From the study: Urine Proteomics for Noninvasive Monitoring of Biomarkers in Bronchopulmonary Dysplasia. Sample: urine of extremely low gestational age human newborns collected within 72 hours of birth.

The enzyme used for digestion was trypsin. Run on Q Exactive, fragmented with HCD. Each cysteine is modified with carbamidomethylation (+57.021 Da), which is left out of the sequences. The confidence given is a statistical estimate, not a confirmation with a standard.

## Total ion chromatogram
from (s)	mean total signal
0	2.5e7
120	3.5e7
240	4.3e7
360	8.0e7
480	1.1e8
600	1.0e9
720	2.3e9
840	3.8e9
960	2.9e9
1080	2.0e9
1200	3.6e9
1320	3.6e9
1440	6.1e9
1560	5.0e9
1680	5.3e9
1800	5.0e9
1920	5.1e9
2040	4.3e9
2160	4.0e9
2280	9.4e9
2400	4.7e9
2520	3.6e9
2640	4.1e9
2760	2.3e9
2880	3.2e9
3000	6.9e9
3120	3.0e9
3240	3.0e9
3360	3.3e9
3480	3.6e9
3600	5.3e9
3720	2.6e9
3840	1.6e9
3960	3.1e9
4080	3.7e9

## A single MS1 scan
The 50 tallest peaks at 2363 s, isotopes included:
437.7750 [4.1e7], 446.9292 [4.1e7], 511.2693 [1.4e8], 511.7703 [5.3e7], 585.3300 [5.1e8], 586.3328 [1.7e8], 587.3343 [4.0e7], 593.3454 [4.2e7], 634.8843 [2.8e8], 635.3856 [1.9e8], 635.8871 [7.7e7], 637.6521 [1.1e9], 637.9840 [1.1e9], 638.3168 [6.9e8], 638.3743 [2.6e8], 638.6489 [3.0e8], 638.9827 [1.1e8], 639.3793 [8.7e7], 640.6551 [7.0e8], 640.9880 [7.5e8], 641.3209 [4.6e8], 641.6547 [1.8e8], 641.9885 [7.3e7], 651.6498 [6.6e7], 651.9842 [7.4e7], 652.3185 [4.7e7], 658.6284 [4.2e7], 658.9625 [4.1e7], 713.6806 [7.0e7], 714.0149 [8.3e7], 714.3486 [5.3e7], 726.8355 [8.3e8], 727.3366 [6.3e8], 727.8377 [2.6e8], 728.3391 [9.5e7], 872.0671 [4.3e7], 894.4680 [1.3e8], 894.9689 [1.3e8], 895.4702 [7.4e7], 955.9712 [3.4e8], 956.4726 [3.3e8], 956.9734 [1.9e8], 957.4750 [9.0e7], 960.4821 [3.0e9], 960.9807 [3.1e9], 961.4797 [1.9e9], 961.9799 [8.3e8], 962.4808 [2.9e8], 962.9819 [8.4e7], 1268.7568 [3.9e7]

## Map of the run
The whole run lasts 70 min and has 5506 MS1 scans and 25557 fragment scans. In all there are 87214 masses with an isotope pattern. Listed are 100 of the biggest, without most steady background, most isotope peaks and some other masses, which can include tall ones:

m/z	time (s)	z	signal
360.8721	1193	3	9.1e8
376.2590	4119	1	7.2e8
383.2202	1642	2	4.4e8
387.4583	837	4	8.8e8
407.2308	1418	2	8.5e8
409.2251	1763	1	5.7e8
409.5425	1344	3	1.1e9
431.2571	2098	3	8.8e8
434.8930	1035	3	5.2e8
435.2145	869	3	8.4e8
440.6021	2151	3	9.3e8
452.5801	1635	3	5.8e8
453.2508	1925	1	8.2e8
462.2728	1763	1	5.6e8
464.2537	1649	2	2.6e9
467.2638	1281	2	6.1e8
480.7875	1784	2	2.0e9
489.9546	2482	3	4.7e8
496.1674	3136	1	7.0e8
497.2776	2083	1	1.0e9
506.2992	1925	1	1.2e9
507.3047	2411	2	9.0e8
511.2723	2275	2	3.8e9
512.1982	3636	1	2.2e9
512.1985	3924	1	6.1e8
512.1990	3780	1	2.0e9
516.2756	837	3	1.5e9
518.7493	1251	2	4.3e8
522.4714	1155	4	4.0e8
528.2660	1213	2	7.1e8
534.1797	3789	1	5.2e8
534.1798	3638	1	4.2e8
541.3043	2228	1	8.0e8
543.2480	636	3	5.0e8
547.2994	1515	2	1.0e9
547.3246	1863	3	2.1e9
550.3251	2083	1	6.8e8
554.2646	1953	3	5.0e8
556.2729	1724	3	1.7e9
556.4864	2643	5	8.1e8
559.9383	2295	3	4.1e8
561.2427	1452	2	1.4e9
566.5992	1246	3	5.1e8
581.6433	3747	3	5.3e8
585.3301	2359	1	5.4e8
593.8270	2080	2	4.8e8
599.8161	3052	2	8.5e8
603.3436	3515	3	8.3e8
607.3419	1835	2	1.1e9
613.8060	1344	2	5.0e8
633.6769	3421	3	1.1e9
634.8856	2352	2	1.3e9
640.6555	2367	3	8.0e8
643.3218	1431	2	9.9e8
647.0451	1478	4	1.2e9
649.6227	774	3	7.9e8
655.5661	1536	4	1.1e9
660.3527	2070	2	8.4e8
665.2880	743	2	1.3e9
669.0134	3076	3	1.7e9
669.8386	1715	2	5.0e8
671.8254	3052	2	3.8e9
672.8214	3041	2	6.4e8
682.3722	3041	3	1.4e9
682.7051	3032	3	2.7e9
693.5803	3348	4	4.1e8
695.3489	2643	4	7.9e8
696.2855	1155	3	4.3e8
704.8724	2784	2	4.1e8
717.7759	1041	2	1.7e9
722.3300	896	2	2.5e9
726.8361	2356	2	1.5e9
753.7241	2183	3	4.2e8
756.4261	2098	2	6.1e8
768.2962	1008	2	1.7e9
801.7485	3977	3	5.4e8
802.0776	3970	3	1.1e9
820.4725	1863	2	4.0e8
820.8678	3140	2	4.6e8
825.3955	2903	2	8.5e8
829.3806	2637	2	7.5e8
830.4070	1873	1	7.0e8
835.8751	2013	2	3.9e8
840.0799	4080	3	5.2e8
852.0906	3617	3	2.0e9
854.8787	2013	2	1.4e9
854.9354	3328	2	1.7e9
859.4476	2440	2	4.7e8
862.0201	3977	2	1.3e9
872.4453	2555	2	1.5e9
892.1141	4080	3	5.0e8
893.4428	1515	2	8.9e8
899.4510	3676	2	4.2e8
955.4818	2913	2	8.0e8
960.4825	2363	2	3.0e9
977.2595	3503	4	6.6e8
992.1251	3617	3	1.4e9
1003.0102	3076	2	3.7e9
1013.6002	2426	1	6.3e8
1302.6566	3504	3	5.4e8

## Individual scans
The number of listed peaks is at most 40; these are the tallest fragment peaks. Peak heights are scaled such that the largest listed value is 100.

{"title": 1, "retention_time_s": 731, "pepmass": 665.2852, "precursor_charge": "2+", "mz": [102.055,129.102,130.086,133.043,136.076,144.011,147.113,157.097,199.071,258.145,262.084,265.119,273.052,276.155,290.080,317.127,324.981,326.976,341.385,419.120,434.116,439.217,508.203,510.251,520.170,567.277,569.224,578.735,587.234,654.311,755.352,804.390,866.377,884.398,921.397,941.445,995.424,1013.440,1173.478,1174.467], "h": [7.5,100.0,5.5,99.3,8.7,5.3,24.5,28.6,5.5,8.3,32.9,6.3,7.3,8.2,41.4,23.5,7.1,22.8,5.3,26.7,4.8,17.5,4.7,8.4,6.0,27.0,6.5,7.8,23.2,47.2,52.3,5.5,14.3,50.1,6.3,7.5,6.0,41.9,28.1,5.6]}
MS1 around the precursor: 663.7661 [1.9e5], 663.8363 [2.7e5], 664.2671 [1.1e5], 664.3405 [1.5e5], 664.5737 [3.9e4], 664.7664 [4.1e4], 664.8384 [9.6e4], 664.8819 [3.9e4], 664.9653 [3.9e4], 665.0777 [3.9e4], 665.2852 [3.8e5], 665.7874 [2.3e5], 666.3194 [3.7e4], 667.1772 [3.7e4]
Possible sequences:
* GVCEETSGAYEK 0.99
Source protein: Protein AMBP (AMBP, P02760)
Annotation:
147.113 y1
276.155 y2
439.217 y3
510.251 y4
567.277 y5
654.311 y6
755.352 y7
884.398 y8
1013.440 y9
1173.478 y10
587.234 y10++
157.097 b2
317.127 b3
130.086 y1-NH3
258.145 y2-H2O
866.377 y8-H2O
995.424 y9-H2O
129.102 a2
262.084 int. CE-CO
290.080 int. CE
419.120 int. CEE
520.170 int. CEET
102.055 Imm-E
133.043 Imm-C(cam)
136.076 Imm-Y

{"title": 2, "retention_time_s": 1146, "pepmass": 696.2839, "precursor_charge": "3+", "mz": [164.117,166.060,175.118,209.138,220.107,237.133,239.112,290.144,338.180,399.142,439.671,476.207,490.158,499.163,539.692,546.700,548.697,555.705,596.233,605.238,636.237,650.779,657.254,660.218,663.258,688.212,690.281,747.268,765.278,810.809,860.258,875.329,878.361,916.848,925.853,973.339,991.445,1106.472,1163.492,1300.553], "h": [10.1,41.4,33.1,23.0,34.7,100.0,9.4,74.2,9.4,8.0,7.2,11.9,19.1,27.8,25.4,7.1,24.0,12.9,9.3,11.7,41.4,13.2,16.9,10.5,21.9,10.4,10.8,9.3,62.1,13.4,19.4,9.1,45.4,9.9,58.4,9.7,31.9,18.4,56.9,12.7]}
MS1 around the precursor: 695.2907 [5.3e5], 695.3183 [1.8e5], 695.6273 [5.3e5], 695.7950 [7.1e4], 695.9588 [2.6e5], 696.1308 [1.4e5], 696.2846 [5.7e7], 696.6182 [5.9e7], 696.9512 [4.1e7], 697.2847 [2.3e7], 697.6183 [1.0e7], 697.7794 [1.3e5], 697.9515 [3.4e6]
Possible sequences:
* VHTECCHGDLLECADDR 0.99
Source protein: Albumin (ALB, P02768)
Annotation:
175.118 y1
290.144 y2
476.207 y4
636.237 y5
765.278 y6
878.361 y7
991.445 y8
1106.472 y9
1163.492 y10
1300.553 y11
650.779 y11++
810.809 y13++
875.329 y14++
925.853 y15++
663.258 y16+++
237.133 b2
338.180 b3
548.697 b9++
605.238 b10++
747.268 y6-H2O
916.848 y15-H2O++
539.692 b9-H2O++
596.233 b10-H2O++
209.138 a2
690.281 p-H2O+++
239.112 int. HT

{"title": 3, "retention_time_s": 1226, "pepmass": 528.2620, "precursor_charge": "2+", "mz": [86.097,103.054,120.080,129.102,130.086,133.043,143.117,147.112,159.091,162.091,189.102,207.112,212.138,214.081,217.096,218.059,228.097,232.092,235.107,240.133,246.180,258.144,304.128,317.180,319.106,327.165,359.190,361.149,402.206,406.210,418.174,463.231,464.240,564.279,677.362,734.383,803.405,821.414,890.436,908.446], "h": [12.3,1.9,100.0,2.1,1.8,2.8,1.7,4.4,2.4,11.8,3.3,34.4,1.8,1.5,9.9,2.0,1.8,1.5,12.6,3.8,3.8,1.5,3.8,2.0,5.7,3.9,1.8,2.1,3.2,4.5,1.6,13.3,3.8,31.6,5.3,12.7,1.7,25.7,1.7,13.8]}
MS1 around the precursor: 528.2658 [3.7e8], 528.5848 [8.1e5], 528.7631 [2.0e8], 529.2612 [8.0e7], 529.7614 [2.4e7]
Possible sequences:
* FSSGITGCVK 0.99
Source protein: Basement membrane-specific heparan sulfate proteoglycan core protein (HSPG2, P98160)
Annotation:
147.112 y1
246.180 y2
406.210 y3
463.231 y4
564.279 y5
677.362 y6
734.383 y7
821.414 y8
908.446 y9
235.107 b2
129.102 y1-H2O
130.086 y1-NH3
803.405 y8-H2O
402.206 y8-H2O++
890.436 y9-H2O
217.096 b2-H2O
304.128 b3-H2O
361.149 b4-H2O
207.112 a2
214.081 int. SSG-H2O
218.059 int. GC
232.092 int. SSG
240.133 int. SGI-H2O
258.144 int. SGI
319.106 int. TGC
359.190 int. SGIT
418.174 int. TGCV
86.097 Imm-L/I
120.080 Imm-F
133.043 Imm-C(cam)

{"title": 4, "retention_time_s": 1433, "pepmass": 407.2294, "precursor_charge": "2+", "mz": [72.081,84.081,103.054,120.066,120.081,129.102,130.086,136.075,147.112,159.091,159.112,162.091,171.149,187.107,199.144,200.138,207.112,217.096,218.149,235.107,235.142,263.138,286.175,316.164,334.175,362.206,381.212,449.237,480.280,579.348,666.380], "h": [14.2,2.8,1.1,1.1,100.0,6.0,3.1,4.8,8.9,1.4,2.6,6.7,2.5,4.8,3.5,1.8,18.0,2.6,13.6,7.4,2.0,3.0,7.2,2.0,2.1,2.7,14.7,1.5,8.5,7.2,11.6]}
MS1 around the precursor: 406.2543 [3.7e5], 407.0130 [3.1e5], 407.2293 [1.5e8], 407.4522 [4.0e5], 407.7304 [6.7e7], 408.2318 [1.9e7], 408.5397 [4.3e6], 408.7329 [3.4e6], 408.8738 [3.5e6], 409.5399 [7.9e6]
Possible sequences:
* FSVVYAK 0.99
Source protein: Alpha-2-HS-glycoprotein (AHSG, P02765)
Annotation:
147.112 y1
218.149 y2
381.212 y3
480.280 y4
579.348 y5
666.380 y6
235.107 b2
334.175 b3
129.102 y1-H2O
130.086 y1-NH3
200.138 y2-H2O
217.096 b2-H2O
316.164 b3-H2O
207.112 a2
159.112 int. SV-CO
171.149 int. VV-CO
187.107 int. SV
199.144 int. VV
235.142 int. VY-CO
263.138 int. VY
286.175 int. SVV
362.206 int. VVY
449.237 int. SVVY
72.081 Imm-V
84.081 Imm-K-NH3
120.081 Imm-F
136.075 Imm-Y

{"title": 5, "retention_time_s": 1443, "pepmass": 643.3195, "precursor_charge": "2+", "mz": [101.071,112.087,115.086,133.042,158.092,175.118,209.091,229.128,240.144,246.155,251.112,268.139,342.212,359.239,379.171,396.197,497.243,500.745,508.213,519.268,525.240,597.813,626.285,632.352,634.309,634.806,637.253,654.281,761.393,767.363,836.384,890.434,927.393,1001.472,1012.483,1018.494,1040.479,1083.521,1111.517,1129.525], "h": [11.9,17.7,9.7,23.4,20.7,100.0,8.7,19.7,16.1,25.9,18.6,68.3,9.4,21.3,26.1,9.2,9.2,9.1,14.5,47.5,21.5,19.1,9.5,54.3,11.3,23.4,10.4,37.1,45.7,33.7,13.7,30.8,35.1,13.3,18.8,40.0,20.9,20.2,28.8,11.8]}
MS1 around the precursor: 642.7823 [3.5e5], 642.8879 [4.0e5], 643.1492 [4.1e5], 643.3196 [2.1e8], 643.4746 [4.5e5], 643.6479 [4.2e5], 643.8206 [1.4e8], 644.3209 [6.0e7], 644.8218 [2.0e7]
Possible sequences:
* [-17.0265]-QRQEELCLAR 0.99
Source protein: Retinol-binding protein 4 (RBP4, P02753)
Annotation:
175.118 y1
246.155 y2
359.239 y3
519.268 y4
632.352 y5
761.393 y6
890.434 y7
1018.494 y8
268.139 b2
396.197 b3
525.240 b4
654.281 b5
767.363 b6
927.393 b7
1040.479 b8
1111.517 b9
158.092 y1-NH3
229.128 y2-NH3
342.212 y3-NH3
1001.472 y8-NH3
500.745 y8-H2O++
251.112 b2-NH3
379.171 b3-NH3
508.213 b4-NH3
637.253 b5-NH3
240.144 a2
497.243 a4
626.285 a5
1012.483 a8
1083.521 a9
634.309 p-H2O++
634.806 p-NH3++
101.071 Imm-Q
112.087 Imm-R-NH3
133.042 Imm-C(cam)

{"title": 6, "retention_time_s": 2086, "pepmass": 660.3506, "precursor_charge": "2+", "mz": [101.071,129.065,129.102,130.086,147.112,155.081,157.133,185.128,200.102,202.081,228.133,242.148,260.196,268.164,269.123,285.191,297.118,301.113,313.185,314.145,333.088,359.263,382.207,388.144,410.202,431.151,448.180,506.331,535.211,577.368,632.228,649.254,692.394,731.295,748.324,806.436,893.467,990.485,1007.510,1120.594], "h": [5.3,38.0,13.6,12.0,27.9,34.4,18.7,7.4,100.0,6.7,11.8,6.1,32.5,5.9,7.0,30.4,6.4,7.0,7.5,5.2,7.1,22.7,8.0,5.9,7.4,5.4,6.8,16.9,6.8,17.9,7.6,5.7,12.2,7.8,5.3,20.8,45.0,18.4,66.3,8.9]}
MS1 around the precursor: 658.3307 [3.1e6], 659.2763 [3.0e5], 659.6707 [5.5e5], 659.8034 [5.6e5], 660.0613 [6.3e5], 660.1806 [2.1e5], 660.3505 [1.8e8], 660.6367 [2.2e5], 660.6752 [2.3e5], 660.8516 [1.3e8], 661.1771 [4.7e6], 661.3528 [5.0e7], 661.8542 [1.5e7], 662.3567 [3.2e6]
Possible sequences:
* AGALNSNDAFVLK 0.99
Source protein: Gelsolin (GSN, P06396)
Annotation:
147.112 y1
260.196 y2
359.263 y3
506.331 y4
577.368 y5
692.394 y6
806.436 y7
893.467 y8
1007.510 y9
1120.594 y10
129.065 b2
200.102 b3
313.185 b4
129.102 y1-H2O
130.086 y1-NH3
990.485 y9-NH3
410.202 b5-NH3
101.071 a2
285.191 a4
157.133 int. AL-CO
185.128 int. AL
202.081 int. NS
228.133 int. LN
242.148 int. GAL
301.113 int. NDA
388.144 int. SNDA
431.151 int. NSND
448.180 int. NDAF

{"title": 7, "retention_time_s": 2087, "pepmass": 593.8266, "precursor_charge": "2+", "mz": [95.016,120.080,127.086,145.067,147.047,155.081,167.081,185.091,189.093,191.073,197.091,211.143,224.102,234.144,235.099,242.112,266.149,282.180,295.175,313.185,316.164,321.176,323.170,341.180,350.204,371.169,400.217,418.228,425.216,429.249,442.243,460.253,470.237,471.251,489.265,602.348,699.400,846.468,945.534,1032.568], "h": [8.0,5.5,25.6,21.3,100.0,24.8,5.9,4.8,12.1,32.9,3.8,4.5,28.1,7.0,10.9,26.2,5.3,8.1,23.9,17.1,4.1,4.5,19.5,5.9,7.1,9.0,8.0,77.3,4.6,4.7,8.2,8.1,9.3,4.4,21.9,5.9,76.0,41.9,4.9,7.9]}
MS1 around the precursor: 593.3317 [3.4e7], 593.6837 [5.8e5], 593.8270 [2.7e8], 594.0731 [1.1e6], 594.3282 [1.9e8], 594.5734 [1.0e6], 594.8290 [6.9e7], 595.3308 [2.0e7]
Possible sequences:
* GPSVFPLAPSSK 0.99
Source protein: Immunoglobulin gamma-1 heavy chain (P0DOX5) (or a close relative)
Annotation:
234.144 y2
321.176 y3
418.228 y4
489.265 y5
602.348 y6
699.400 y7
350.204 y7++
846.468 y8
945.534 y9
1032.568 y10
155.081 b2
242.112 b3
341.180 b4
400.217 y4-H2O
471.251 y5-H2O
224.102 b3-H2O
323.170 b4-H2O
470.237 b5-H2O
127.086 a2
313.185 a4
167.081 int. PS-H2O
185.091 int. PS
211.143 int. PL
282.180 int. PLA
429.249 int. FPLA
120.080 Imm-F

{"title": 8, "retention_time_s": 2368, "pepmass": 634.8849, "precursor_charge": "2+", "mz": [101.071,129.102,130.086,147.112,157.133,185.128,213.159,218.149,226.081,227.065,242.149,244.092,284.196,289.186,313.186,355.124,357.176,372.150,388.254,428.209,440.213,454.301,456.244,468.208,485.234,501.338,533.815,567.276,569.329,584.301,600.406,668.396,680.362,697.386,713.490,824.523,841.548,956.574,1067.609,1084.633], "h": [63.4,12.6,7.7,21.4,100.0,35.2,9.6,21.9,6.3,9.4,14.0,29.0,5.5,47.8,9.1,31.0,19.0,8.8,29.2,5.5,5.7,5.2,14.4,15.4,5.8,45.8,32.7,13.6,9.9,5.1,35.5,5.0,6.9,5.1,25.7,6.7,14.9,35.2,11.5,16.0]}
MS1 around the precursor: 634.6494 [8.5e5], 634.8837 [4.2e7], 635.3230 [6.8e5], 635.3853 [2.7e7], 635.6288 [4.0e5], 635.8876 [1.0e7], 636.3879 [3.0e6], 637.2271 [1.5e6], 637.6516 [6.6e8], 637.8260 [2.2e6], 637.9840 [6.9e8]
Possible sequences:
* ALQDQLVLVAAK 0.99
Source protein: Angiotensinogen (AGT, P01019)
Annotation:
147.112 y1
218.149 y2
289.186 y3
388.254 y4
501.338 y5
600.406 y6
713.490 y7
841.548 y8
956.574 y9
1084.633 y10
185.128 b2
313.186 b3
428.209 b4
129.102 y1-H2O
130.086 y1-NH3
824.523 y8-NH3
1067.609 y10-NH3
533.815 y10-H2O++
157.133 a2
213.159 int. LV
242.149 int. LQ
244.092 int. QD
284.196 int. LVA
357.176 int. LQD
372.150 int. QDQ
454.301 int. QLVL
456.244 int. DQLV
485.234 int. LQDQ
101.071 Imm-Q

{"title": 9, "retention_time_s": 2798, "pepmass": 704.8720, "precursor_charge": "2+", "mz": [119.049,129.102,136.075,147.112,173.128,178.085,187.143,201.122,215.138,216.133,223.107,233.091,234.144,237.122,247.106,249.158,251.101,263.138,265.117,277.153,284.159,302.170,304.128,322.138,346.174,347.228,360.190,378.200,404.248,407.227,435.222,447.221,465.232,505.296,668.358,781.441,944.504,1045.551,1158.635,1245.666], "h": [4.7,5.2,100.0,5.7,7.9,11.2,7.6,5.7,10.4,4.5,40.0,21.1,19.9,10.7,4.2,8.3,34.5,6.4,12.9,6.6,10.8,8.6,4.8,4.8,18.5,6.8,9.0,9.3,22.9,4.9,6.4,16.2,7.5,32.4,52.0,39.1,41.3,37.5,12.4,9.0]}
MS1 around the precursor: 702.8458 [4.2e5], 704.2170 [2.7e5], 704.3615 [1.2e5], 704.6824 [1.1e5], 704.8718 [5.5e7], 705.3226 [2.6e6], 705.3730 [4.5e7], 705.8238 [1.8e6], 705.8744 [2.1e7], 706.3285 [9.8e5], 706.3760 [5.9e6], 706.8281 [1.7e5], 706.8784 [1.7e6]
Possible sequences:
* YSLTYIYTGLSK 0.99
Source protein: Zinc-alpha-2-glycoprotein (AZGP1, P25311)
Annotation:
147.112 y1
234.144 y2
347.228 y3
404.248 y4
505.296 y5
668.358 y6
781.441 y7
944.504 y8
1045.551 y9
1158.635 y10
1245.666 y11
251.101 b2
465.232 b4
129.102 y1-H2O
216.133 y2-H2O
233.091 b2-H2O
346.174 b3-H2O
447.221 b4-H2O
223.107 a2
173.128 int. SL-CO
187.143 int. LT-CO
201.122 int. SL
215.138 int. LT
237.122 int. TY-CO
247.106 int. TY-H2O
249.158 int. YI-CO
265.117 int. TY
277.153 int. YI
284.159 int. SLT-H2O
302.170 int. SLT
304.128 int. YTG-H2O
322.138 int. YTG
360.190 int. LTY-H2O
378.200 int. LTY
435.222 int. IYTG
136.075 Imm-Y

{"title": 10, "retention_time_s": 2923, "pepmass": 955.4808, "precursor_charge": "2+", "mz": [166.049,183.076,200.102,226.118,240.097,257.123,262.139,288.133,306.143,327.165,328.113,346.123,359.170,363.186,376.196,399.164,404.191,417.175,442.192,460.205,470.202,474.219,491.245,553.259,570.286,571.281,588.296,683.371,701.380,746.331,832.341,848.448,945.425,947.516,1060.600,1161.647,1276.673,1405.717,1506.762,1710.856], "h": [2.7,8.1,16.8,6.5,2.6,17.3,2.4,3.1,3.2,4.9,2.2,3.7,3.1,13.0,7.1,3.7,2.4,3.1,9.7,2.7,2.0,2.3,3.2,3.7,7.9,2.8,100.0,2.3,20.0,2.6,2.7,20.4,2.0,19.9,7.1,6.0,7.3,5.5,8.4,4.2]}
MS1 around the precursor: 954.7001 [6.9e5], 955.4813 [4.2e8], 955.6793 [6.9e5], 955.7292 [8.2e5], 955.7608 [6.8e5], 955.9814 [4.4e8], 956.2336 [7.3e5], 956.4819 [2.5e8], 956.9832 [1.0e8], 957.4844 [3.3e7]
Possible sequences:
* AQGFTEDTIVFLPQTDK 0.99
Source protein: Prostaglandin-H2 D-isomerase (PTGDS, P41222)
Annotation:
262.139 y2
363.186 y3
491.245 y4
588.296 y5
701.380 y6
848.448 y7
947.516 y8
1060.600 y9
1161.647 y10
1276.673 y11
1405.717 y12
1506.762 y13
1710.856 y15
200.102 b2
257.123 b3
404.191 b4
474.219 y4-NH3
570.286 y5-H2O
683.371 y6-H2O
183.076 b2-NH3
240.097 b3-NH3
832.341 b8-H2O
945.425 b9-H2O
376.196 a4
226.118 int. PQ
288.133 int. GFT-H2O
306.143 int. GFT
327.165 int. PQT
328.113 int. TED-H2O
346.123 int. TED
442.192 int. PQTD

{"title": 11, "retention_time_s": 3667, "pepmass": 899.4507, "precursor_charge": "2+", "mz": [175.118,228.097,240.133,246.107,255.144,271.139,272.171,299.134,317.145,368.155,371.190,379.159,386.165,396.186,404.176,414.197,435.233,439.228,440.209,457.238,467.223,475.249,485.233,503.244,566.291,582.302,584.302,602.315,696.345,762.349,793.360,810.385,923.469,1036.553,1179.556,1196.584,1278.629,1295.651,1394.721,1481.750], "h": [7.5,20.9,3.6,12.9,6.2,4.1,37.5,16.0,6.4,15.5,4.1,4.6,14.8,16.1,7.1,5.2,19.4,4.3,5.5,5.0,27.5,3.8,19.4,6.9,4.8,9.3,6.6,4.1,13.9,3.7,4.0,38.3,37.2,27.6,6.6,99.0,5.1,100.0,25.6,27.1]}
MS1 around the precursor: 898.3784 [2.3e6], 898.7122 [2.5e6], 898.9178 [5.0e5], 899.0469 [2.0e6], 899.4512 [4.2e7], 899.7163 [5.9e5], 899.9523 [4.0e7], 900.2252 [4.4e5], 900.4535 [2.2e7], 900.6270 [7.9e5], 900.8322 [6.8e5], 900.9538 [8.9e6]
Possible sequences:
* SGTASVVCLLNNFYPR 0.99
Source protein: Immunoglobulin kappa light chain (P0DOX7) (or a close relative)
Annotation:
175.118 y1
272.171 y2
435.233 y3
582.302 y4
696.345 y5
810.385 y6
923.469 y7
1036.553 y8
1196.584 y9
1295.651 y10
1394.721 y11
1481.750 y12
246.107 b3
317.145 b4
404.176 b5
503.244 b6
602.315 b7
762.349 b8
255.144 y2-NH3
793.360 y6-NH3
1179.556 y9-NH3
1278.629 y10-NH3
228.097 b3-H2O
299.134 b4-H2O
386.165 b5-H2O
485.233 b6-H2O
584.302 b7-H2O
475.249 a6

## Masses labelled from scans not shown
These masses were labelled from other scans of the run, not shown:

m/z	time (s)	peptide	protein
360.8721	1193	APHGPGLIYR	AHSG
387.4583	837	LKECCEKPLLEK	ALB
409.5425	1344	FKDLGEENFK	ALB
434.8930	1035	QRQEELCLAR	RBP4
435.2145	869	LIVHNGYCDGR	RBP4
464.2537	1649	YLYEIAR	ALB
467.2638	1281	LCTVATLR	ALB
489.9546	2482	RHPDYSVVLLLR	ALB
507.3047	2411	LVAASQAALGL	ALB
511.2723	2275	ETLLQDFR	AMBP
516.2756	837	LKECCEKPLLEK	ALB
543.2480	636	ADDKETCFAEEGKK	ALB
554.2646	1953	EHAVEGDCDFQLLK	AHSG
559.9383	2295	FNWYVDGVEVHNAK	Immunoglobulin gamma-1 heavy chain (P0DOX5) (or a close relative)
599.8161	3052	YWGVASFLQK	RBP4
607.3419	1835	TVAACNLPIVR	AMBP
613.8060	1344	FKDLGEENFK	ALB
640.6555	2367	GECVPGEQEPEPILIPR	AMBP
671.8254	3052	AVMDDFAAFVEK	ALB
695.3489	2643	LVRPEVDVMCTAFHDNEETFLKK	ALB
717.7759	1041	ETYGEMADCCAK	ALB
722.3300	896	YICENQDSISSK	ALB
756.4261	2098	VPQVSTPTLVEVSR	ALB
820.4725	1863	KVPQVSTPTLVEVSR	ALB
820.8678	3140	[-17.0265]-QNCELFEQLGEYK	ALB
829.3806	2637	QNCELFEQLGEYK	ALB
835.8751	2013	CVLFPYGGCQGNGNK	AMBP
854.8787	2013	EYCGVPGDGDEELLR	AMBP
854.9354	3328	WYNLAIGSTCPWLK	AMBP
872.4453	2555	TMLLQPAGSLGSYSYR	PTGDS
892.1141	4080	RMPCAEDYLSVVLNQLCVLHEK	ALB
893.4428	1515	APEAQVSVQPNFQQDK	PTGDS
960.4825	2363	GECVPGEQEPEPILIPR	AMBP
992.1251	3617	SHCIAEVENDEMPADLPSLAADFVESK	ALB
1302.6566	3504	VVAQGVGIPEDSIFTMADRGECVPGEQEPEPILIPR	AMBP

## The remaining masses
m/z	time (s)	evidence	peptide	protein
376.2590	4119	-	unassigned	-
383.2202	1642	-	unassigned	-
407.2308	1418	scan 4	FSVVYAK	AHSG
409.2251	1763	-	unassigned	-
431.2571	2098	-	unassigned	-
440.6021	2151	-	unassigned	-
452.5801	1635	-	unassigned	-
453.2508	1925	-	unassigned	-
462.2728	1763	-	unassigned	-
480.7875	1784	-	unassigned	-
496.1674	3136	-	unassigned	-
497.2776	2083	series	likely an ethoxylated polymer, in a series with steps of C2H4O	-
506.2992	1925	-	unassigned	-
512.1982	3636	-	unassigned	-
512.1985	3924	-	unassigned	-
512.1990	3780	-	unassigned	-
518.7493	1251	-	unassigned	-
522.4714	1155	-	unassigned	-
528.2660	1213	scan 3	FSSGITGCVK	HSPG2
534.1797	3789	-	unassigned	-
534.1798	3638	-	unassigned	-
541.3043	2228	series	likely an ethoxylated polymer, in a series with steps of C2H4O	-
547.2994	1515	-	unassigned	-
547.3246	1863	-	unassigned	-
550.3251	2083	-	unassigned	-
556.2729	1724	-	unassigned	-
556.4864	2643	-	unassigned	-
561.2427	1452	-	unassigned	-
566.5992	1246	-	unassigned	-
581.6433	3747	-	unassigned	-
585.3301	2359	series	likely an ethoxylated polymer, in a series with steps of C2H4O	-
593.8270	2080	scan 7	GPSVFPLAPSSK	Immunoglobulin gamma-1 heavy chain (P0DOX5) (or a close relative)
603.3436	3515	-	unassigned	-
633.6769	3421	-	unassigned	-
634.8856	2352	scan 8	ALQDQLVLVAAK	AGT
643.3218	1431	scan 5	[-17.0265]-QRQEELCLAR	RBP4
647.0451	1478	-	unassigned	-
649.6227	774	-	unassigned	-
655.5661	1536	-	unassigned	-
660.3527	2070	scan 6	AGALNSNDAFVLK	GSN
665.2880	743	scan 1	GVCEETSGAYEK	AMBP
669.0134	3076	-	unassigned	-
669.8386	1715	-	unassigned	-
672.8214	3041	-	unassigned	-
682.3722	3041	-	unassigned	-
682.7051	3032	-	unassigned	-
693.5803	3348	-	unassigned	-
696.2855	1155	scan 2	VHTECCHGDLLECADDR	ALB
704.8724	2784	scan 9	YSLTYIYTGLSK	AZGP1
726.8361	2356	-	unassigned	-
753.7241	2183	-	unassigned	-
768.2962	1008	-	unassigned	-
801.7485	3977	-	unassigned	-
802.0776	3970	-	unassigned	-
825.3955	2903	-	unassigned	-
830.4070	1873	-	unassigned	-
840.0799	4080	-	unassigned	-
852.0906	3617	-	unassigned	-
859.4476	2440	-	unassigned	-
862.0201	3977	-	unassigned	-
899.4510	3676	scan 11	SGTASVVCLLNNFYPR	Immunoglobulin kappa light chain (P0DOX7) (or a close relative)
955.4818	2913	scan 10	AQGFTEDTIVFLPQTDK	PTGDS
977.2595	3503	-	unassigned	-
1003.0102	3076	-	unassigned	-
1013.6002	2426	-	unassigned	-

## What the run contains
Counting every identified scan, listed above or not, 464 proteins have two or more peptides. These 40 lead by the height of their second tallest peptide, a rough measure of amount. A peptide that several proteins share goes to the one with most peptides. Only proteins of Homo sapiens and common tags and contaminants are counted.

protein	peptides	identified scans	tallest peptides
Albumin (ALB, P02768)	116	1260	3.8e9 3.0e9 2.6e9
Protein AMBP (AMBP, P02760)	56	577	3.8e9 3.0e9 2.9e9
Angiotensinogen (AGT, P01019)	24	84	1.3e9 9.9e8 3.6e8
Prostaglandin-H2 D-isomerase (PTGDS, P41222)	17	146	1.5e9 8.9e8 8.0e8
Retinol-binding protein 4 (RBP4, P02753)	22	291	9.9e8 8.5e8 8.4e8
Alpha-2-HS-glycoprotein (AHSG, P02765)	23	175	9.1e8 8.5e8 5.0e8
Basement membrane-specific heparan sulfate proteoglycan core protein (HSPG2, P98160)	41	238	7.1e8 5.2e8 3.7e8
Immunoglobulin gamma-1 heavy chain (P0DOX5)	28	174	5.2e8 4.8e8 4.1e8
Trypsin (P00761, Sus scrofa), a common contaminant	9	43	6.6e8 3.7e8 3.2e8
Zinc-alpha-2-glycoprotein (AZGP1, P25311)	31	166	4.1e8 3.2e8 3.0e8
Alpha-1-antitrypsin (SERPINA1, P01009)	41	178	3.2e8 3.0e8 2.5e8
Gelsolin (GSN, P06396)	35	178	8.4e8 2.8e8 2.4e8
Ubiquitin-ribosomal protein eL40 fusion protein (UBA52, P62987) (or a close relative)	9	66	3.0e8 2.8e8 1.7e8
Beta-2-microglobulin (B2M, P61769)	15	63	1.3e9 2.7e8 1.4e8
Uteroglobin (SCGB1A1, P11684)	7	19	2.5e8 2.3e8 4.8e7
Serotransferrin (TF, P02787)	52	189	2.8e8 1.9e8 1.9e8
Immunoglobulin kappa light chain (P0DOX7) (or a close relative)	9	53	4.2e8 1.8e8 7.7e7
Nidogen-1 (NID1, P14543)	17	30	2.0e8 1.7e8 1.1e8
Immunoglobulin lambda-1 light chain (P0DOX8) (or a close relative)	7	28	3.0e8 1.7e8 1.1e7
Pigment epithelium-derived factor (SERPINF1, P36955)	22	66	2.5e8 1.4e8 1.3e8
Alpha-fetoprotein (AFP, P02771)	44	140	1.3e8 1.3e8 1.2e8
Transthyretin (TTR, P02766)	16	82	3.5e8 1.2e8 3.9e7
Agrin (AGRN, O00468)	8	34	2.1e8 1.2e8 1.1e8
Cystatin-C (CST3, P01034)	10	29	1.4e8 1.2e8 1.6e7
Protein FAM3C (FAM3C, Q92520)	15	50	1.3e8 1.1e8 6.6e7
Profilin-1 (PFN1, P07737)	13	25	2.4e8 1.1e8 1.1e8
Vesicular integral-membrane protein VIP36 (LMAN2, Q12907)	15	41	1.1e8 1.0e8 6.8e7
Alpha-1-acid glycoprotein 1 (ORM1, P02763)	8	30	2.3e8 9.7e7 8.1e7
Keratin, type II cytoskeletal 1 (KRT1, P04264), a common contaminant	28	52	9.5e7 8.5e7 6.0e7
Antithrombin-III (SERPINC1, P01008)	22	67	8.2e7 7.9e7 7.8e7
Uromodulin (UMOD, P07911)	20	38	9.0e7 7.6e7 6.6e7
Dystroglycan 1 (DAG1, Q14118)	10	30	1.1e8 7.5e7 6.0e7
Leucine-rich alpha-2-glycoprotein (LRG1, P02750)	12	22	7.9e7 7.1e7 4.9e7
Kininogen-1 (KNG1, P01042)	30	63	8.9e7 6.9e7 6.6e7
Cystatin-M (CST6, Q15828)	11	36	2.7e8 6.9e7 4.2e7
NPC intracellular cholesterol transporter 2 (NPC2, P61916)	10	24	8.6e7 6.8e7 3.4e7
Peptidase inhibitor 16 (PI16, Q6UXB8)	9	21	9.1e7 6.5e7 3.5e7
Monocyte differentiation antigen CD14 (CD14, P08571)	15	29	1.2e8 6.4e7 5.8e7
Dermatopontin (DPT, Q07507)	7	42	1.5e8 6.2e7 2.0e7
Immunoglobulin heavy constant gamma 2 (IGHG2, P01859)	8	37	8.7e7 6.2e7 2.7e7